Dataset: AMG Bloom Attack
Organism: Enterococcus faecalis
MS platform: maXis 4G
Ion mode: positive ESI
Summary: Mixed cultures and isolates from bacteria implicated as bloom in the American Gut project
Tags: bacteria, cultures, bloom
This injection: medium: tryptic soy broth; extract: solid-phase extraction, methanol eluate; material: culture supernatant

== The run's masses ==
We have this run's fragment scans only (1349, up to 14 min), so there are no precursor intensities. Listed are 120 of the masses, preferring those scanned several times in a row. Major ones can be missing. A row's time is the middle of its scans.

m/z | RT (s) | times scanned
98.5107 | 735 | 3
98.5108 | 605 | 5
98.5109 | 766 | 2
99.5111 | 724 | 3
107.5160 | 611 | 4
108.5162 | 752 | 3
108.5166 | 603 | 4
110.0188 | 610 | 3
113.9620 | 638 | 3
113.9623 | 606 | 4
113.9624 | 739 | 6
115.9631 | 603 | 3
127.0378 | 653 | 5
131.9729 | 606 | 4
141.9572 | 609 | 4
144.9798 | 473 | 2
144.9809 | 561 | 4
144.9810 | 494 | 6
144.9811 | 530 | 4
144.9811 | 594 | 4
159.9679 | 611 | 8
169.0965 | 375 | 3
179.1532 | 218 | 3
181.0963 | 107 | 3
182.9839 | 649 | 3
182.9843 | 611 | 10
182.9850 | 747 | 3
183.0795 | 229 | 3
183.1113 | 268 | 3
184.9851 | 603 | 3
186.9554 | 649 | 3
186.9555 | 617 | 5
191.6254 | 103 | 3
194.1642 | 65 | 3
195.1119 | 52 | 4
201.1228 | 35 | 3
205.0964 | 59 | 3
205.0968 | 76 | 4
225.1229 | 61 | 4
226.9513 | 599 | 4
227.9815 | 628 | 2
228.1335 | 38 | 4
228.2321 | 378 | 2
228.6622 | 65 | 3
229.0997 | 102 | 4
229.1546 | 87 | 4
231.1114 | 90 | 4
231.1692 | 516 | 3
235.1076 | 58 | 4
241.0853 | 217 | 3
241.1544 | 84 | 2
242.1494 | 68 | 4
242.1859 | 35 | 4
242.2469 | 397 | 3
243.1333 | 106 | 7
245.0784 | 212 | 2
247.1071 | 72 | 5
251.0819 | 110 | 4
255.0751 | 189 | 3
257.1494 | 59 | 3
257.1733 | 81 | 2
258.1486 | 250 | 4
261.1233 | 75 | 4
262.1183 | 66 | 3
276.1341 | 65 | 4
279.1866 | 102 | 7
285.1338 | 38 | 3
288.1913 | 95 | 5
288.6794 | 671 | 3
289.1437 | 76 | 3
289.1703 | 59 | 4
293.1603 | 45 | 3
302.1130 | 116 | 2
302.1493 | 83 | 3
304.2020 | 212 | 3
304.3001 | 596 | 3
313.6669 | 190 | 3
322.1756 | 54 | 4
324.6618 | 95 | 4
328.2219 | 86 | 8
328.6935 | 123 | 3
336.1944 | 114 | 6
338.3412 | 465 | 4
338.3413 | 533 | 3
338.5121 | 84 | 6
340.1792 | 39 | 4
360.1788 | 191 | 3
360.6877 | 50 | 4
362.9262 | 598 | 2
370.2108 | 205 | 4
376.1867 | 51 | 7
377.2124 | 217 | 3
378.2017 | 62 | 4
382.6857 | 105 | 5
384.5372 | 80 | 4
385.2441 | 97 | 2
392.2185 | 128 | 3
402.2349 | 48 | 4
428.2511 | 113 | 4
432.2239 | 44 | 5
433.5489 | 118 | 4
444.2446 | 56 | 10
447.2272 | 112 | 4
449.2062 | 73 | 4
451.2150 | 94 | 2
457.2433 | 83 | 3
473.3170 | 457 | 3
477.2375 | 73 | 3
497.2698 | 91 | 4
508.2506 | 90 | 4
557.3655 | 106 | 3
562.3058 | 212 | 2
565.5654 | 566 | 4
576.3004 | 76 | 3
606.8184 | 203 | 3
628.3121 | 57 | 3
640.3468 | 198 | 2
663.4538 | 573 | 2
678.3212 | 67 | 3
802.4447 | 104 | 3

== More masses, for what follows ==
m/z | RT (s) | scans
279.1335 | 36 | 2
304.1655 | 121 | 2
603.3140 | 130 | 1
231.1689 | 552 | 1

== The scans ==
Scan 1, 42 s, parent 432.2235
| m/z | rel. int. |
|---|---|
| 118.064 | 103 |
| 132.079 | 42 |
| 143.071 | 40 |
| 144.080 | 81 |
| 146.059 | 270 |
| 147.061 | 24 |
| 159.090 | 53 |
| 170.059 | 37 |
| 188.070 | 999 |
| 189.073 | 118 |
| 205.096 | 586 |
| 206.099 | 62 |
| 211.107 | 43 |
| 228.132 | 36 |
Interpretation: [M+H]+ of C21H29N5O5; a weak lead is CC(C)CC(NC(=O)C(N)CC(N)=O)C(=O)NC(Cc1c[nH]c2ccccc12)C(=O)O or something close to it. (p = 0.52).
Ranked candidates for C21H29N5O5 [M+H]+: CC(C)CC(NC(=O)C(N)CC(N)=O)C(=O)NC(Cc1c[nH]c2ccccc12)C(=O)O (0.23); CCC(C)C(NC(=O)C(N)CC(N)=O)C(=O)NC(Cc1c[nH]c2ccccc12)C(=O)O (0.07); not listed (0.70)
Fragment ions: m/z 118.064 C8H8N+; m/z 132.079 C9H10N+; m/z 143.071 C7H11O3+; m/z 144.080 C10H10N+; m/z 146.059 C9H8NO+; m/z 159.090 C10H11N2+; m/z 188.070 C11H10NO2+; m/z 205.096 C11H13N2O2+; m/z 211.107 C10H15N2O3+

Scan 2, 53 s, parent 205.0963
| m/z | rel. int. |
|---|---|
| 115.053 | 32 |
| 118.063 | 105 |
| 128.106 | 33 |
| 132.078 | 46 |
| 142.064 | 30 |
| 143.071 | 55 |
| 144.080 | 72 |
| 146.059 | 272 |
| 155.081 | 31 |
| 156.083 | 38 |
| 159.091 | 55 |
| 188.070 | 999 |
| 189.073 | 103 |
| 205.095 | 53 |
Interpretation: [M+H]+ of Tryptophan (C11H12N2O2); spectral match. NC(Cc1c[nH]c2ccccc12)C(=O)O The spectrum does not separate it from O=C(O)CNCc1c[nH]c2ccccc12.
Fragment ions: m/z 115.053 C9H7+ (C2H6N2O2 lost); m/z 142.064 C10H8N+ (CH5NO2 lost); m/z 144.080 C10H10N+ (CH3NO2 lost); m/z 146.059 C9H8NO+ (C2H5NO lost); m/z 159.091 C10H11N2+ (CH2O2 lost); m/z 188.070 C11H10NO2+ (NH3 lost); m/z 205.095 C11H13N2O2+ (precursor)

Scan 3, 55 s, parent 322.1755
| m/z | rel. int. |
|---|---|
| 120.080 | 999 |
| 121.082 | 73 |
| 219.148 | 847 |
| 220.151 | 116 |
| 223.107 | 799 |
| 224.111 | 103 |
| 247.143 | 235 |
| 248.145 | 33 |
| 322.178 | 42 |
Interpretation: [M+H]+ of C16H23N3O4; probably Val-Phe-Gly, CC(C)C(N)C(=O)NC(Cc1ccccc1)C(=O)NCC(=O)O or a near isomer. (p = 0.79).
Fragment ions: m/z 120.080 C8H10N+; m/z 219.148 C13H19N2O+; m/z 223.107 C11H15N2O3+ (C5H9NO lost); m/z 247.143 C14H19N2O2+ (C2H5NO2 lost); m/z 322.178 C16H24N3O4+ (precursor)

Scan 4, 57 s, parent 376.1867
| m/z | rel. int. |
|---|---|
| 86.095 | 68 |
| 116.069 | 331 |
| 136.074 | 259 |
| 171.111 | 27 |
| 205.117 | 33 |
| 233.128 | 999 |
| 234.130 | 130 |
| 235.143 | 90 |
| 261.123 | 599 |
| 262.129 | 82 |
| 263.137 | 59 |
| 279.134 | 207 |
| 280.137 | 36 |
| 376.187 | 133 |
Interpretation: [M+H]+ of C19H25N3O5; probably Pro-Tyr-Pro, O=C(NC(Cc1ccc(O)cc1)C(=O)N1CCCC1C(=O)O)C1CCCN1 or a near isomer. (p = 0.73).
Fragment ions: m/z 86.095 C5H12N+; m/z 116.069 C5H10NO2+; m/z 136.074 C8H10NO+; m/z 233.128 C13H17N2O2+; m/z 235.143 C13H19N2O2+; m/z 261.123 C14H17N2O3+; m/z 263.137 C14H19N2O3+; m/z 279.134 C14H19N2O4+ (C5H7NO lost); m/z 376.187 C19H26N3O5+ (precursor)

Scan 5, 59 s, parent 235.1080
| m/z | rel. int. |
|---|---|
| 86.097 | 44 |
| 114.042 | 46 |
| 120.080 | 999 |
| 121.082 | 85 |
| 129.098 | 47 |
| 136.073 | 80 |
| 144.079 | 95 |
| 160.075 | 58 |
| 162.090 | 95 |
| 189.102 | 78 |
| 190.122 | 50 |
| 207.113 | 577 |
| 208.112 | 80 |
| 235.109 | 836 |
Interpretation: [M+H]+ of C12H14N2O3; probably CYCLO(-PHE-SER), O=C1NC(Cc2ccccc2)C(=O)NC1CO or a near isomer. (p = 0.72).
Fragment ions: m/z 120.080 C8H10N+; m/z 144.079 C10H10N+ (C2H5NO3 lost); m/z 160.075 C10H10NO+ (C2H5NO2 lost); m/z 162.090 C10H12NO+ (C2H3NO2 lost); m/z 189.102 C11H13N2O+ (CH2O2 lost); m/z 207.113 C11H15N2O2+ (CO lost); m/z 235.109 C12H15N2O3+ (precursor)

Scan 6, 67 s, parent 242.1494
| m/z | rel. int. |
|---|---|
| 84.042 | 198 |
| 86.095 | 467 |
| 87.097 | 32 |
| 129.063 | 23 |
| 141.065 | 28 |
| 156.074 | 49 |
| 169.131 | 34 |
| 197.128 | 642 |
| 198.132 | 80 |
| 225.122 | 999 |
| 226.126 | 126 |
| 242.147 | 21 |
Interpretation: [M+H]+ of C11H19N3O3; a weak lead is CC(C)CC1NC(=O)C(CCC(N)=O)NC1=O or something close to it. (p = 0.70).
Fragment ions: m/z 86.095 C5H12N+; m/z 197.128 C10H17N2O2+ (CH3NO lost); m/z 225.122 C11H17N2O3+ (NH3 lost); m/z 242.147 C11H20N3O3+ (precursor)

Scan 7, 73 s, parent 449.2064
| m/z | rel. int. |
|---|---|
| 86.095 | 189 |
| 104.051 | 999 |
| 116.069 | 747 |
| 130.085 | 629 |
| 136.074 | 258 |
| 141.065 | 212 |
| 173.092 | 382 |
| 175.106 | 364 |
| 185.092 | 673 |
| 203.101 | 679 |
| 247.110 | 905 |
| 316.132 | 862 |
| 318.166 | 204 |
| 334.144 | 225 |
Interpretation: [M+H]+ of C18H32N4O7S; probably CSCCC(NC(=O)C(NC(=O)C(N)C(C)O)C(C)O)C(=O)N1CCCC1C(=O)O or a near isomer. (p = 0.76).
Fragment ions: m/z 86.095 C5H12N+; m/z 104.051 C4H10NS+; m/z 116.069 C5H10NO2+; m/z 130.085 C6H12NO2+; m/z 136.074 C8H10NO+; m/z 141.065 C6H9N2O2+; m/z 173.092 C7H13N2O3+; m/z 175.106 C7H15N2O3+; m/z 185.092 C8H13N2O3+; m/z 203.101 C8H15N2O4+; m/z 247.110 C10H19N2O3S+; m/z 316.132 C13H22N3O4S+; m/z 318.166 C13H24N3O6+; m/z 334.144 C13H24N3O5S+

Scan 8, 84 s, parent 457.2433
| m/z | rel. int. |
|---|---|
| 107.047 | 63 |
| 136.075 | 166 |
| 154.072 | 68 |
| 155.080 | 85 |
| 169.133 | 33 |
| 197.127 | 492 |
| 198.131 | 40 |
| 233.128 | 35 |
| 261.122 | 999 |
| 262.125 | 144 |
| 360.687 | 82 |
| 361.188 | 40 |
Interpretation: [M+H]+ of C24H32N4O5; a weak lead is Mabetailiamide, CC(C)C1NC(=O)C2CCCN2C(=O)C(Cc2ccc(O)cc2)NC(=O)C2CCCN2C1=O or something close to it. (p = 0.59). Class: Carboxylic acids and derivatives.
Fragment ions: m/z 136.075 C8H10NO+; m/z 155.080 C7H11N2O2+; m/z 197.127 C10H17N2O2+; m/z 261.122 C14H17N2O3+

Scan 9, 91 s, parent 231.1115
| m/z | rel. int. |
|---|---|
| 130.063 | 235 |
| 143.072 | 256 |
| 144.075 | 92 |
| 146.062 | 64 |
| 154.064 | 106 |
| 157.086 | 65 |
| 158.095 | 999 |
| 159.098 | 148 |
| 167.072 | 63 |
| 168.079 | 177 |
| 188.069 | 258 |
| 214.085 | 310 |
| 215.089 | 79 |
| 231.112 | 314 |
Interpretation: [M+H]+, C13H14N2O2, c12[nH]c3ccccc3c1CC(C(=O)O)NC2C, Tetrahydroharman-3-carboxylic acid [level 2] Regioisomers cannot be ruled out by MS2.
Fragment ions: m/z 154.064 C11H8N+ (C2H7NO2 lost); m/z 158.095 C11H12N+ (C2H3NO2 lost); m/z 168.079 C12H10N+ (CH5NO2 lost); m/z 188.069 C11H10NO2+ (C2H5N lost); m/z 214.085 C13H12NO2+ (NH3 lost); m/z 231.112 C13H15N2O2+ (precursor)

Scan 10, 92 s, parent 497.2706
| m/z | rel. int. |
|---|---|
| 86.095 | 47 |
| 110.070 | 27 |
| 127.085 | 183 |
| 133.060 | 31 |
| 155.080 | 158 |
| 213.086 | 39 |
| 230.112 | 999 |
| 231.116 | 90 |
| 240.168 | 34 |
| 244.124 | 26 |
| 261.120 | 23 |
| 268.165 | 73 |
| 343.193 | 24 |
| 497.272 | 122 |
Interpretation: [M+H]+ of C22H36N6O7; a weak lead is CCC(C)C(NC(=O)C1CCCN1C(=O)CN)C(=O)N1CCCC1C(=O)NC(CC(N)=O)C(=O)O or something close to it. (p = 0.52). Class: Polypeptides.
Fragment ions: m/z 86.095 C5H12N+; m/z 155.080 C7H11N2O2+; m/z 230.112 C9H16N3O4+; m/z 268.165 C13H22N3O3+; m/z 497.272 C22H37N6O7+ (precursor)

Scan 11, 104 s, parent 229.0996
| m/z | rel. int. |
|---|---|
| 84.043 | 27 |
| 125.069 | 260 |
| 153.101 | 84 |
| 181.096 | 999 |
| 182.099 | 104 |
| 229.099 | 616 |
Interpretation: [M+H]+ of C10H16N2O2S; a weak lead is cyclo(methionylpropyl), CSCCC1NC(=O)C2CCCN2C1=O or something close to it. (p = 0.60).
Fragment ions: m/z 125.069 C6H9N2O+; m/z 153.101 C8H13N2O+ (C2H4OS lost); m/z 181.096 C9H13N2O2+ (CH4S lost); m/z 229.099 C10H17N2O2S+ (precursor)

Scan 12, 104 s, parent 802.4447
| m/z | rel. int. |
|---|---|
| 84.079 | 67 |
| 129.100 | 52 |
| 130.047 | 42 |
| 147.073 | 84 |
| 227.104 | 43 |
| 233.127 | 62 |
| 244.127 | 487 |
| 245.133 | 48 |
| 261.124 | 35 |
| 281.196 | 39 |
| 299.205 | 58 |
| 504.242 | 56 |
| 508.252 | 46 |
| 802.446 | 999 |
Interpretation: [M+H]+ of C38H59N9O10; a weak lead is CC(NC(=O)C(N)CCCCN)C(=O)NC(C(=O)N1CCCC1C(=O)NC(Cc1ccc(O)cc1)C(=O)N1CCCC1C(=O)NC(CCC(N)=O)C(=O)O)C(C)C or something close to it. (p = 0.56)

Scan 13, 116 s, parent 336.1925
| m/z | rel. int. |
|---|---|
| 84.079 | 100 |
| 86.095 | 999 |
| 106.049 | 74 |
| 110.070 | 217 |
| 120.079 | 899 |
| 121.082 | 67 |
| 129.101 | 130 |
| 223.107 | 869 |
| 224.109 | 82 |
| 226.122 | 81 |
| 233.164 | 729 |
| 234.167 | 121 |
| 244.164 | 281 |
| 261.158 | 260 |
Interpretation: [M+H]+ of C17H25N3O4; a weak lead is Leu-Phe-Gly, CC(C)CC(N)C(=O)NC(Cc1ccccc1)C(=O)NCC(=O)O or something close to it. (p = 0.52).
Ranked candidates for C17H25N3O4 [M+H]+: Leu-Phe-Gly, CC(C)CC(N)C(=O)NC(Cc1ccccc1)C(=O)NCC(=O)O (0.38); Ile-Phe-Gly, CCC(C)C(N)C(=O)NC(Cc1ccccc1)C(=O)NCC(=O)O (0.07); not listed (0.55)
Fragment ions: m/z 84.079 C5H10N+; m/z 86.095 C5H12N+; m/z 106.049 C3H8NO3+; m/z 110.070 C5H8N3+; m/z 120.079 C8H10N+; m/z 129.101 C6H13N2O+; m/z 223.107 C11H15N2O3+; m/z 226.122 C15H16NO+; m/z 233.164 C14H21N2O+; m/z 244.164 C11H22N3O3+ (C6H4O lost); m/z 261.158 C15H21N2O2+ (C2H5NO2 lost)

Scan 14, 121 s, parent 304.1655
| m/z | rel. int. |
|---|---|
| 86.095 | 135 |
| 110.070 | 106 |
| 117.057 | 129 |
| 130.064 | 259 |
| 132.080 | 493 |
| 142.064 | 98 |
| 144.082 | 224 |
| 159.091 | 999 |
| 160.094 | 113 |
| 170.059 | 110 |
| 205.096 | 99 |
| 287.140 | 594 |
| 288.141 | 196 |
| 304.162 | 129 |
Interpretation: [M+H]+ of C16H21N3O3; a weak lead is tryptophylvaline, CC(C)C(NC(=O)C(N)Cc1c[nH]c2ccccc12)C(=O)O or something close to it. (p = 0.56).
Fragment ions: m/z 86.095 C5H12N+; m/z 110.070 C5H8N3+; m/z 130.064 C9H8N+; m/z 132.080 C9H10N+; m/z 142.064 C10H8N+; m/z 144.082 C10H10N+; m/z 159.091 C10H11N2+; m/z 170.059 C11H8NO+; m/z 205.096 C11H13N2O2+ (C5H9NO lost); m/z 287.140 C16H19N2O3+ (NH3 lost); m/z 304.162 C16H22N3O3+ (precursor)

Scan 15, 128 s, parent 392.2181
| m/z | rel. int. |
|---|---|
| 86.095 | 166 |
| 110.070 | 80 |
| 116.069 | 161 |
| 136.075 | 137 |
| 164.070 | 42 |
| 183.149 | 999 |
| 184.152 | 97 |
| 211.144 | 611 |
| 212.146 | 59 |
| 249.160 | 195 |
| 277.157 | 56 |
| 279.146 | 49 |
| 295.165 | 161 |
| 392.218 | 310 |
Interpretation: [M+H]+ of C20H29N3O5; a weak lead is Pro-Leu-Tyr, CC(C)CC(NC(=O)C1CCCN1)C(=O)NC(Cc1ccc(O)cc1)C(=O)O or something close to it. (p = 0.51).
Ranked candidates for C20H29N3O5 [M+H]+: Pro-Leu-Tyr, CC(C)CC(NC(=O)C1CCCN1)C(=O)NC(Cc1ccc(O)cc1)C(=O)O (0.14); Pro-Ile-Tyr, CCC(C)C(NC(=O)C1CCCN1)C(=O)NC(Cc1ccc(O)cc1)C(=O)O (0.07); not listed (0.79)
Fragment ions: m/z 86.095 C5H12N+; m/z 110.070 C5H8N3+; m/z 116.069 C5H10NO2+; m/z 136.075 C8H10NO+; m/z 164.070 C9H10NO2+; m/z 183.149 C10H19N2O+; m/z 211.144 C11H19N2O2+; m/z 249.160 C14H21N2O2+; m/z 295.165 C15H23N2O4+ (C5H7NO lost); m/z 392.218 C20H30N3O5+ (precursor)

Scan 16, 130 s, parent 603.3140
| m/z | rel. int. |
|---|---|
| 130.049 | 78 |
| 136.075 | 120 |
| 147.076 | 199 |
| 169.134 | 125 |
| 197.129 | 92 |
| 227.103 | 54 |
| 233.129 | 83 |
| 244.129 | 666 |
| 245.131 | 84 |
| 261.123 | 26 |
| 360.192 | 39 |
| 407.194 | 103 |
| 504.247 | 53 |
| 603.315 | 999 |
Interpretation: [M+H]+ of C29H42N6O8; probably CC(C)C(N)C(=O)N1CCCC1C(=O)NC(Cc1ccc(O)cc1)C(=O)N1CCCC1C(=O)NC(CCC(N)=O)C(=O)O or a near isomer. (p = 0.78).
Fragment ions: m/z 130.049 C5H8NO3+; m/z 136.075 C8H10NO+; m/z 147.076 C5H11N2O3+; m/z 169.134 C9H17N2O+; m/z 197.129 C10H17N2O2+; m/z 233.129 C13H17N2O2+; m/z 244.129 C10H18N3O4+; m/z 603.315 C29H43N6O8+ (precursor)

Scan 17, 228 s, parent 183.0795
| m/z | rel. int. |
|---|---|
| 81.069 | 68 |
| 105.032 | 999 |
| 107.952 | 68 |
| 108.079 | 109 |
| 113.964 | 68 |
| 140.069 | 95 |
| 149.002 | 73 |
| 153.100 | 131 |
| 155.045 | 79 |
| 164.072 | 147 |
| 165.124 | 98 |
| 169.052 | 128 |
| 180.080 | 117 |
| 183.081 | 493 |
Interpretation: [M+H]+ of C13H10O; a weak lead is Benzophenone, O=C(c1ccccc1)c1ccccc1 or something close to it. (p = 0.63).
Ranked candidates for C13H10O [M+H]+: Benzophenone, O=C(c1ccccc1)c1ccccc1 (0.43); Atractylodin, CC=CC#CC#CC=Cc1ccco1 (0.06); not listed (0.51)
Fragment ions: m/z 105.032 C7H5O+ (C6H6 lost); m/z 183.081 C13H11O+ (precursor)

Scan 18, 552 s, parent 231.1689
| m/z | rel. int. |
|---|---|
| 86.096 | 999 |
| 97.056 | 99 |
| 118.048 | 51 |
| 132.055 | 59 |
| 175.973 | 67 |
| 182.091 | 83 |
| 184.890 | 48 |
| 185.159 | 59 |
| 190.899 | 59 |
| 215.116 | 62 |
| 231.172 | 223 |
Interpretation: [M+H]+ of C11H22N2O3; probably ValylIsoleucine, CCC(C)C(NC(=O)C(N)C(C)C)C(=O)O or a near isomer. (p = 0.72). Class: Carboxylic acids and derivatives. This scan alone may not settle the call.
Fragment ions: m/z 86.096 C5H12N+; m/z 118.048 C4H8NO3+; m/z 231.172 C11H23N2O3+ (precursor)

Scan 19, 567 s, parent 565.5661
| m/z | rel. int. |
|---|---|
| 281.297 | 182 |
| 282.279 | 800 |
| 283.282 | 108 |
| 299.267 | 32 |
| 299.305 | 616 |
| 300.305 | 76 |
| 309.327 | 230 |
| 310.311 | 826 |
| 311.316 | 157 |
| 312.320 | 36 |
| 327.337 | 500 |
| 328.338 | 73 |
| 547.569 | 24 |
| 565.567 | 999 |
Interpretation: [M+H]+ of C36H72N2O2; probably N-[2-(hexadecanoylamino)ethyl]octadecanamide, CCCCCCCCCCCCCCCCCC(=O)NCCNC(=O)CCCCCCCCCCCCCCC or a near isomer. (p = 0.72).
Fragment ions: m/z 281.297 C18H37N2+; m/z 282.279 C18H36NO+; m/z 299.305 C18H39N2O+; m/z 309.327 C20H41N2+; m/z 310.311 C20H40NO+; m/z 327.337 C20H43N2O+; m/z 565.567 C36H73N2O2+ (precursor)

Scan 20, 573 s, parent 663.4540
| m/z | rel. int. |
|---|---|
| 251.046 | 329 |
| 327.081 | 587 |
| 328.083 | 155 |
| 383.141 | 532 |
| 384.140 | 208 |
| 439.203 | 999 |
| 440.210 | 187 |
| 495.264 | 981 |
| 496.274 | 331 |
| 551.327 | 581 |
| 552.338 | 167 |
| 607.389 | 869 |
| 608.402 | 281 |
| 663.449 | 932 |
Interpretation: C42H63O4P, [M+H]+: Tris(2,4-di-tert-butylphenyl)phosphate or an isomer (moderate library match). CC(C)(C)c1ccc(OP(=O)(Oc2ccc(C(C)(C)C)cc2C(C)(C)C)Oc2ccc(C(C)(C)C)cc2C(C)(C)C)c(C(C)(C)C)c1.
Fragment ions: m/z 383.141 C22H24O4P+; m/z 439.203 C26H32O4P+; m/z 495.264 C30H40O4P+; m/z 551.327 C34H48O4P+; m/z 607.389 C38H56O4P+ (C4H8 lost)

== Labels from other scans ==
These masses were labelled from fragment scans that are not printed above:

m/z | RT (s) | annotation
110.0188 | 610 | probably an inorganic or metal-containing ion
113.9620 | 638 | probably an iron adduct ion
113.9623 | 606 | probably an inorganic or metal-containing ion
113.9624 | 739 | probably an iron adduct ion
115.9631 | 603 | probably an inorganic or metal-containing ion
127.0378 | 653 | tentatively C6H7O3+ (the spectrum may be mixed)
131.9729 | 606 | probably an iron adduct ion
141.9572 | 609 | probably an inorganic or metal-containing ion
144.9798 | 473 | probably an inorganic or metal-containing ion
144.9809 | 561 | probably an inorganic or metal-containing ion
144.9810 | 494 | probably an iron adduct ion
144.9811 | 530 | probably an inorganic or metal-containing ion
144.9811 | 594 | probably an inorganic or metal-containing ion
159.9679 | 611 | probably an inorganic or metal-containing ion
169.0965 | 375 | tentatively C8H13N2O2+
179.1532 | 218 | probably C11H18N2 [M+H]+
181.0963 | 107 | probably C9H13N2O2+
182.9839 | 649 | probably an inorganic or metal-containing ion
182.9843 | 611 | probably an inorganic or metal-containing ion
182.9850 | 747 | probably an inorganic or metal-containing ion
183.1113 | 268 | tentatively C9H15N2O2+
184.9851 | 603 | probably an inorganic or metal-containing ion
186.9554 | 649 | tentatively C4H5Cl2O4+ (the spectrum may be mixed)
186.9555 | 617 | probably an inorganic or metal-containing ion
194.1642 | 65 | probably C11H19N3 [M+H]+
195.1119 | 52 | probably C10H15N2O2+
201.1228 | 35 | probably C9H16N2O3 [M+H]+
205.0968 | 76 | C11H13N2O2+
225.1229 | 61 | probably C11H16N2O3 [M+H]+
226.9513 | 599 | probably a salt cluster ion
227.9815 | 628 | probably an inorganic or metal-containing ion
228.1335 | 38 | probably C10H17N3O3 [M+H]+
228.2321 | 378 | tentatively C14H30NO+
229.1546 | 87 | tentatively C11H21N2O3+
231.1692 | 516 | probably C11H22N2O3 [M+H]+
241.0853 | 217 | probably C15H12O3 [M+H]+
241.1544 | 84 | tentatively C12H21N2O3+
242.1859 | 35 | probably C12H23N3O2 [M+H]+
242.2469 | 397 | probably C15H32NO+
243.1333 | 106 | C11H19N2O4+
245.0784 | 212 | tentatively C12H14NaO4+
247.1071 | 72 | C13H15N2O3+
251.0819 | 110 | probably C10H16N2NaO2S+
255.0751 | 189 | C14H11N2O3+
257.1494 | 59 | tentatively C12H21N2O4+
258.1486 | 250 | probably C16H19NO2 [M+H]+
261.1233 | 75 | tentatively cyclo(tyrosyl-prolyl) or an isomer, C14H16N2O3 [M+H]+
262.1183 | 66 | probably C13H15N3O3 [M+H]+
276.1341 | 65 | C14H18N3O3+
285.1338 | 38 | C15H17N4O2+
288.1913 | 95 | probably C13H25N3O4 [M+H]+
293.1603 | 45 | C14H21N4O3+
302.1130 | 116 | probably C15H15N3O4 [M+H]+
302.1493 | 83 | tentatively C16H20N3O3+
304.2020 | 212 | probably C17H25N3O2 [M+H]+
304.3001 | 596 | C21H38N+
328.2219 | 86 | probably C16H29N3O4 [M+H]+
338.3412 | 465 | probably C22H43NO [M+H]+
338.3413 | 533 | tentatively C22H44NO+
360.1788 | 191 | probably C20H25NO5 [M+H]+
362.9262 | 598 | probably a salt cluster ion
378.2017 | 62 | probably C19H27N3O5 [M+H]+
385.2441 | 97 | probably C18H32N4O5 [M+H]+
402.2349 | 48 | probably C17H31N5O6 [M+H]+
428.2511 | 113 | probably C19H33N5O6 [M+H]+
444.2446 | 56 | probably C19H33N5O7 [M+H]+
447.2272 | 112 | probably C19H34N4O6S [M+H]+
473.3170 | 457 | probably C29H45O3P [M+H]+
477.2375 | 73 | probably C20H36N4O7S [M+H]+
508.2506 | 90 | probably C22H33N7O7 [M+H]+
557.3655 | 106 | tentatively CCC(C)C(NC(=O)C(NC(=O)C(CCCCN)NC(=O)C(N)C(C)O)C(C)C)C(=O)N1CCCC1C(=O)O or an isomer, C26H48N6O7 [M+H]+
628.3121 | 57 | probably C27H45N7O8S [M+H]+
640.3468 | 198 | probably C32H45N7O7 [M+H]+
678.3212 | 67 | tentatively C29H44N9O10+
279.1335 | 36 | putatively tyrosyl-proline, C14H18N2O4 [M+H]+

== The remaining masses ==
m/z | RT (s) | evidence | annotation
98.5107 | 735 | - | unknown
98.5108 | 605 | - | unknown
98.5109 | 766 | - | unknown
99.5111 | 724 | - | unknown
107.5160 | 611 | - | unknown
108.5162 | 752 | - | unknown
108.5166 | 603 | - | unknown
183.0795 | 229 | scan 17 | tentatively Benzophenone or an isomer, C13H10O [M+H]+, usually a lab contaminant
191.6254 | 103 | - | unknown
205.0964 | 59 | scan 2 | putatively Tryptophan or an isomer, C11H12N2O2 [M+H]+
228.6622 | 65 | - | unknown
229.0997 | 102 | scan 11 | tentatively cyclo(methionylpropyl) or an isomer, C10H16N2O2S [M+H]+
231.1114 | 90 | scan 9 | putatively Tetrahydroharman-3-carboxylic acid, C13H14N2O2 [M+H]+
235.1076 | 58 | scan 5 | likely CYCLO(-PHE-SER) or an isomer, C12H14N2O3 [M+H]+
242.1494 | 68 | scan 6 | tentatively CC(C)CC1NC(=O)C(CCC(N)=O)NC1=O or an isomer, C11H19N3O3 [M+H]+
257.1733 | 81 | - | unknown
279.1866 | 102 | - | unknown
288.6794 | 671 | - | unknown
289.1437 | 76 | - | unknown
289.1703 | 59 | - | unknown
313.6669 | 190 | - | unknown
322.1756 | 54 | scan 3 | likely Val-Phe-Gly or an isomer, C16H23N3O4 [M+H]+
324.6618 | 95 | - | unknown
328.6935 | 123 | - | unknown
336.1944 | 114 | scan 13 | tentatively Leu-Phe-Gly or an isomer, C17H25N3O4 [M+H]+
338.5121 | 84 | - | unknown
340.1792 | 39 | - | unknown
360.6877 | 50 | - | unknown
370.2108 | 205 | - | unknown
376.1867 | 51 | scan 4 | likely Pro-Tyr-Pro or an isomer, C19H25N3O5 [M+H]+
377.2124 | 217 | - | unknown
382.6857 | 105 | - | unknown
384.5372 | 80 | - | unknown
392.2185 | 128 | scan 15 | tentatively Pro-Leu-Tyr or an isomer, C20H29N3O5 [M+H]+
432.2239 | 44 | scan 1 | tentatively CC(C)CC(NC(=O)C(N)CC(N)=O)C(=O)NC(Cc1c[nH]c2ccccc12)C(=O)O or an isomer, C21H29N5O5 [M+H]+
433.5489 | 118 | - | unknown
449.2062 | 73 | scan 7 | likely CSCCC(NC(=O)C(NC(=O)C(N)C(C)O)C(C)O)C(=O)N1CCCC1C(=O)O or an isomer, C18H32N4O7S [M+H]+
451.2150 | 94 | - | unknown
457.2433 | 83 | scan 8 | tentatively Mabetailiamide or an isomer, C24H32N4O5 [M+H]+
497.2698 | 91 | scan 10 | tentatively CCC(C)C(NC(=O)C1CCCN1C(=O)CN)C(=O)N1CCCC1C(=O)NC(CC(N)=O)C(=O)O or an isomer, C22H36N6O7 [M+H]+
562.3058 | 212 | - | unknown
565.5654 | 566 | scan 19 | likely N-[2-(hexadecanoylamino)ethyl]octadecanamide or an isomer, C36H72N2O2 [M+H]+, usually a lab contaminant
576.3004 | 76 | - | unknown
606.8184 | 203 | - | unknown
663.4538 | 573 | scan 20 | tentatively Tris(2,4-di-tert-butylphenyl)phosphate or an isomer, C42H63O4P [M+H]+, usually a lab contaminant
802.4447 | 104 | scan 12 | tentatively CC(NC(=O)C(N)CCCCN)C(=O)NC(C(=O)N1CCCC1C(=O)NC(Cc1ccc(O)cc1)C(=O)N1CCCC1C(=O)NC(CCC(N)=O)C(=O)O)C(C)C or an isomer, C38H59N9O10 [M+H]+
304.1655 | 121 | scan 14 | tentatively tryptophylvaline or an isomer, C16H21N3O3 [M+H]+
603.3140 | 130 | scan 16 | likely CC(C)C(N)C(=O)N1CCCC1C(=O)NC(Cc1ccc(O)cc1)C(=O)N1CCCC1C(=O)NC(CCC(N)=O)C(=O)O or an isomer, C29H42N6O8 [M+H]+
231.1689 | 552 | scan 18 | likely ValylIsoleucine or an isomer, C11H22N2O3 [M+H]+

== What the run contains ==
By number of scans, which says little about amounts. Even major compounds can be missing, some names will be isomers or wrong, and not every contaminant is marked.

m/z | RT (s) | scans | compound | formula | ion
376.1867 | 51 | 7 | likely Pro-Tyr-Pro or an isomer | C19H25N3O5 | [M+H]+
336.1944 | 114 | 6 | tentatively Leu-Phe-Gly or an isomer | C17H25N3O4 | [M+H]+
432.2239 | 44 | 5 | tentatively CC(C)CC(NC(=O)C(N)CC(N)=O)C(=O)NC(Cc1c[nH]c2ccccc12)C(=O)O or an isomer | C21H29N5O5 | [M+H]+
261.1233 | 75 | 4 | tentatively cyclo(tyrosyl-prolyl) or an isomer | C14H16N2O3 | [M+H]+
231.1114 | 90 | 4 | putatively Tetrahydroharman-3-carboxylic acid | C13H14N2O2 | [M+H]+
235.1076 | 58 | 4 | likely CYCLO(-PHE-SER) or an isomer | C12H14N2O3 | [M+H]+
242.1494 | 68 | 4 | tentatively CC(C)CC1NC(=O)C(CCC(N)=O)NC1=O or an isomer | C11H19N3O3 | [M+H]+
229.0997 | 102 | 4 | tentatively cyclo(methionylpropyl) or an isomer | C10H16N2O2S | [M+H]+
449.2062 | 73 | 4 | likely CSCCC(NC(=O)C(NC(=O)C(N)C(C)O)C(C)O)C(=O)N1CCCC1C(=O)O or an isomer | C18H32N4O7S | [M+H]+
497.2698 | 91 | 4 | tentatively CCC(C)C(NC(=O)C1CCCN1C(=O)CN)C(=O)N1CCCC1C(=O)NC(CC(N)=O)C(=O)O or an isomer | C22H36N6O7 | [M+H]+
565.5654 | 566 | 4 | likely N-[2-(hexadecanoylamino)ethyl]octadecanamide or an isomer, usually a lab contaminant | C36H72N2O2 | [M+H]+
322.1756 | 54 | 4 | likely Val-Phe-Gly or an isomer | C16H23N3O4 | [M+H]+
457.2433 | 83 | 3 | tentatively Mabetailiamide or an isomer | C24H32N4O5 | [M+H]+
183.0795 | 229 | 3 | tentatively Benzophenone or an isomer, usually a lab contaminant | C13H10O | [M+H]+
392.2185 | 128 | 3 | tentatively Pro-Leu-Tyr or an isomer | C20H29N3O5 | [M+H]+
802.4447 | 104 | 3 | tentatively CC(NC(=O)C(N)CCCCN)C(=O)NC(C(=O)N1CCCC1C(=O)NC(Cc1ccc(O)cc1)C(=O)N1CCCC1C(=O)NC(CCC(N)=O)C(=O)O)C(C)C or an isomer | C38H59N9O10 | [M+H]+
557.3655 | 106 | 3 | tentatively CCC(C)C(NC(=O)C(NC(=O)C(CCCCN)NC(=O)C(N)C(C)O)C(C)C)C(=O)N1CCCC1C(=O)O or an isomer | C26H48N6O7 | [M+H]+
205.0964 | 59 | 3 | putatively Tryptophan or an isomer | C11H12N2O2 | [M+H]+
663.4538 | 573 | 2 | tentatively Tris(2,4-di-tert-butylphenyl)phosphate or an isomer, usually a lab contaminant | C42H63O4P | [M+H]+
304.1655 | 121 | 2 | tentatively tryptophylvaline or an isomer | C16H21N3O3 | [M+H]+
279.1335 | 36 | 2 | putatively tyrosyl-proline | C14H18N2O4 | [M+H]+
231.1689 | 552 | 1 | likely ValylIsoleucine or an isomer | C11H22N2O3 | [M+H]+
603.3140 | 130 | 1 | likely CC(C)C(N)C(=O)N1CCCC1C(=O)NC(Cc1ccc(O)cc1)C(=O)N1CCCC1C(=O)NC(CCC(N)=O)C(=O)O or an isomer | C29H42N6O8 | [M+H]+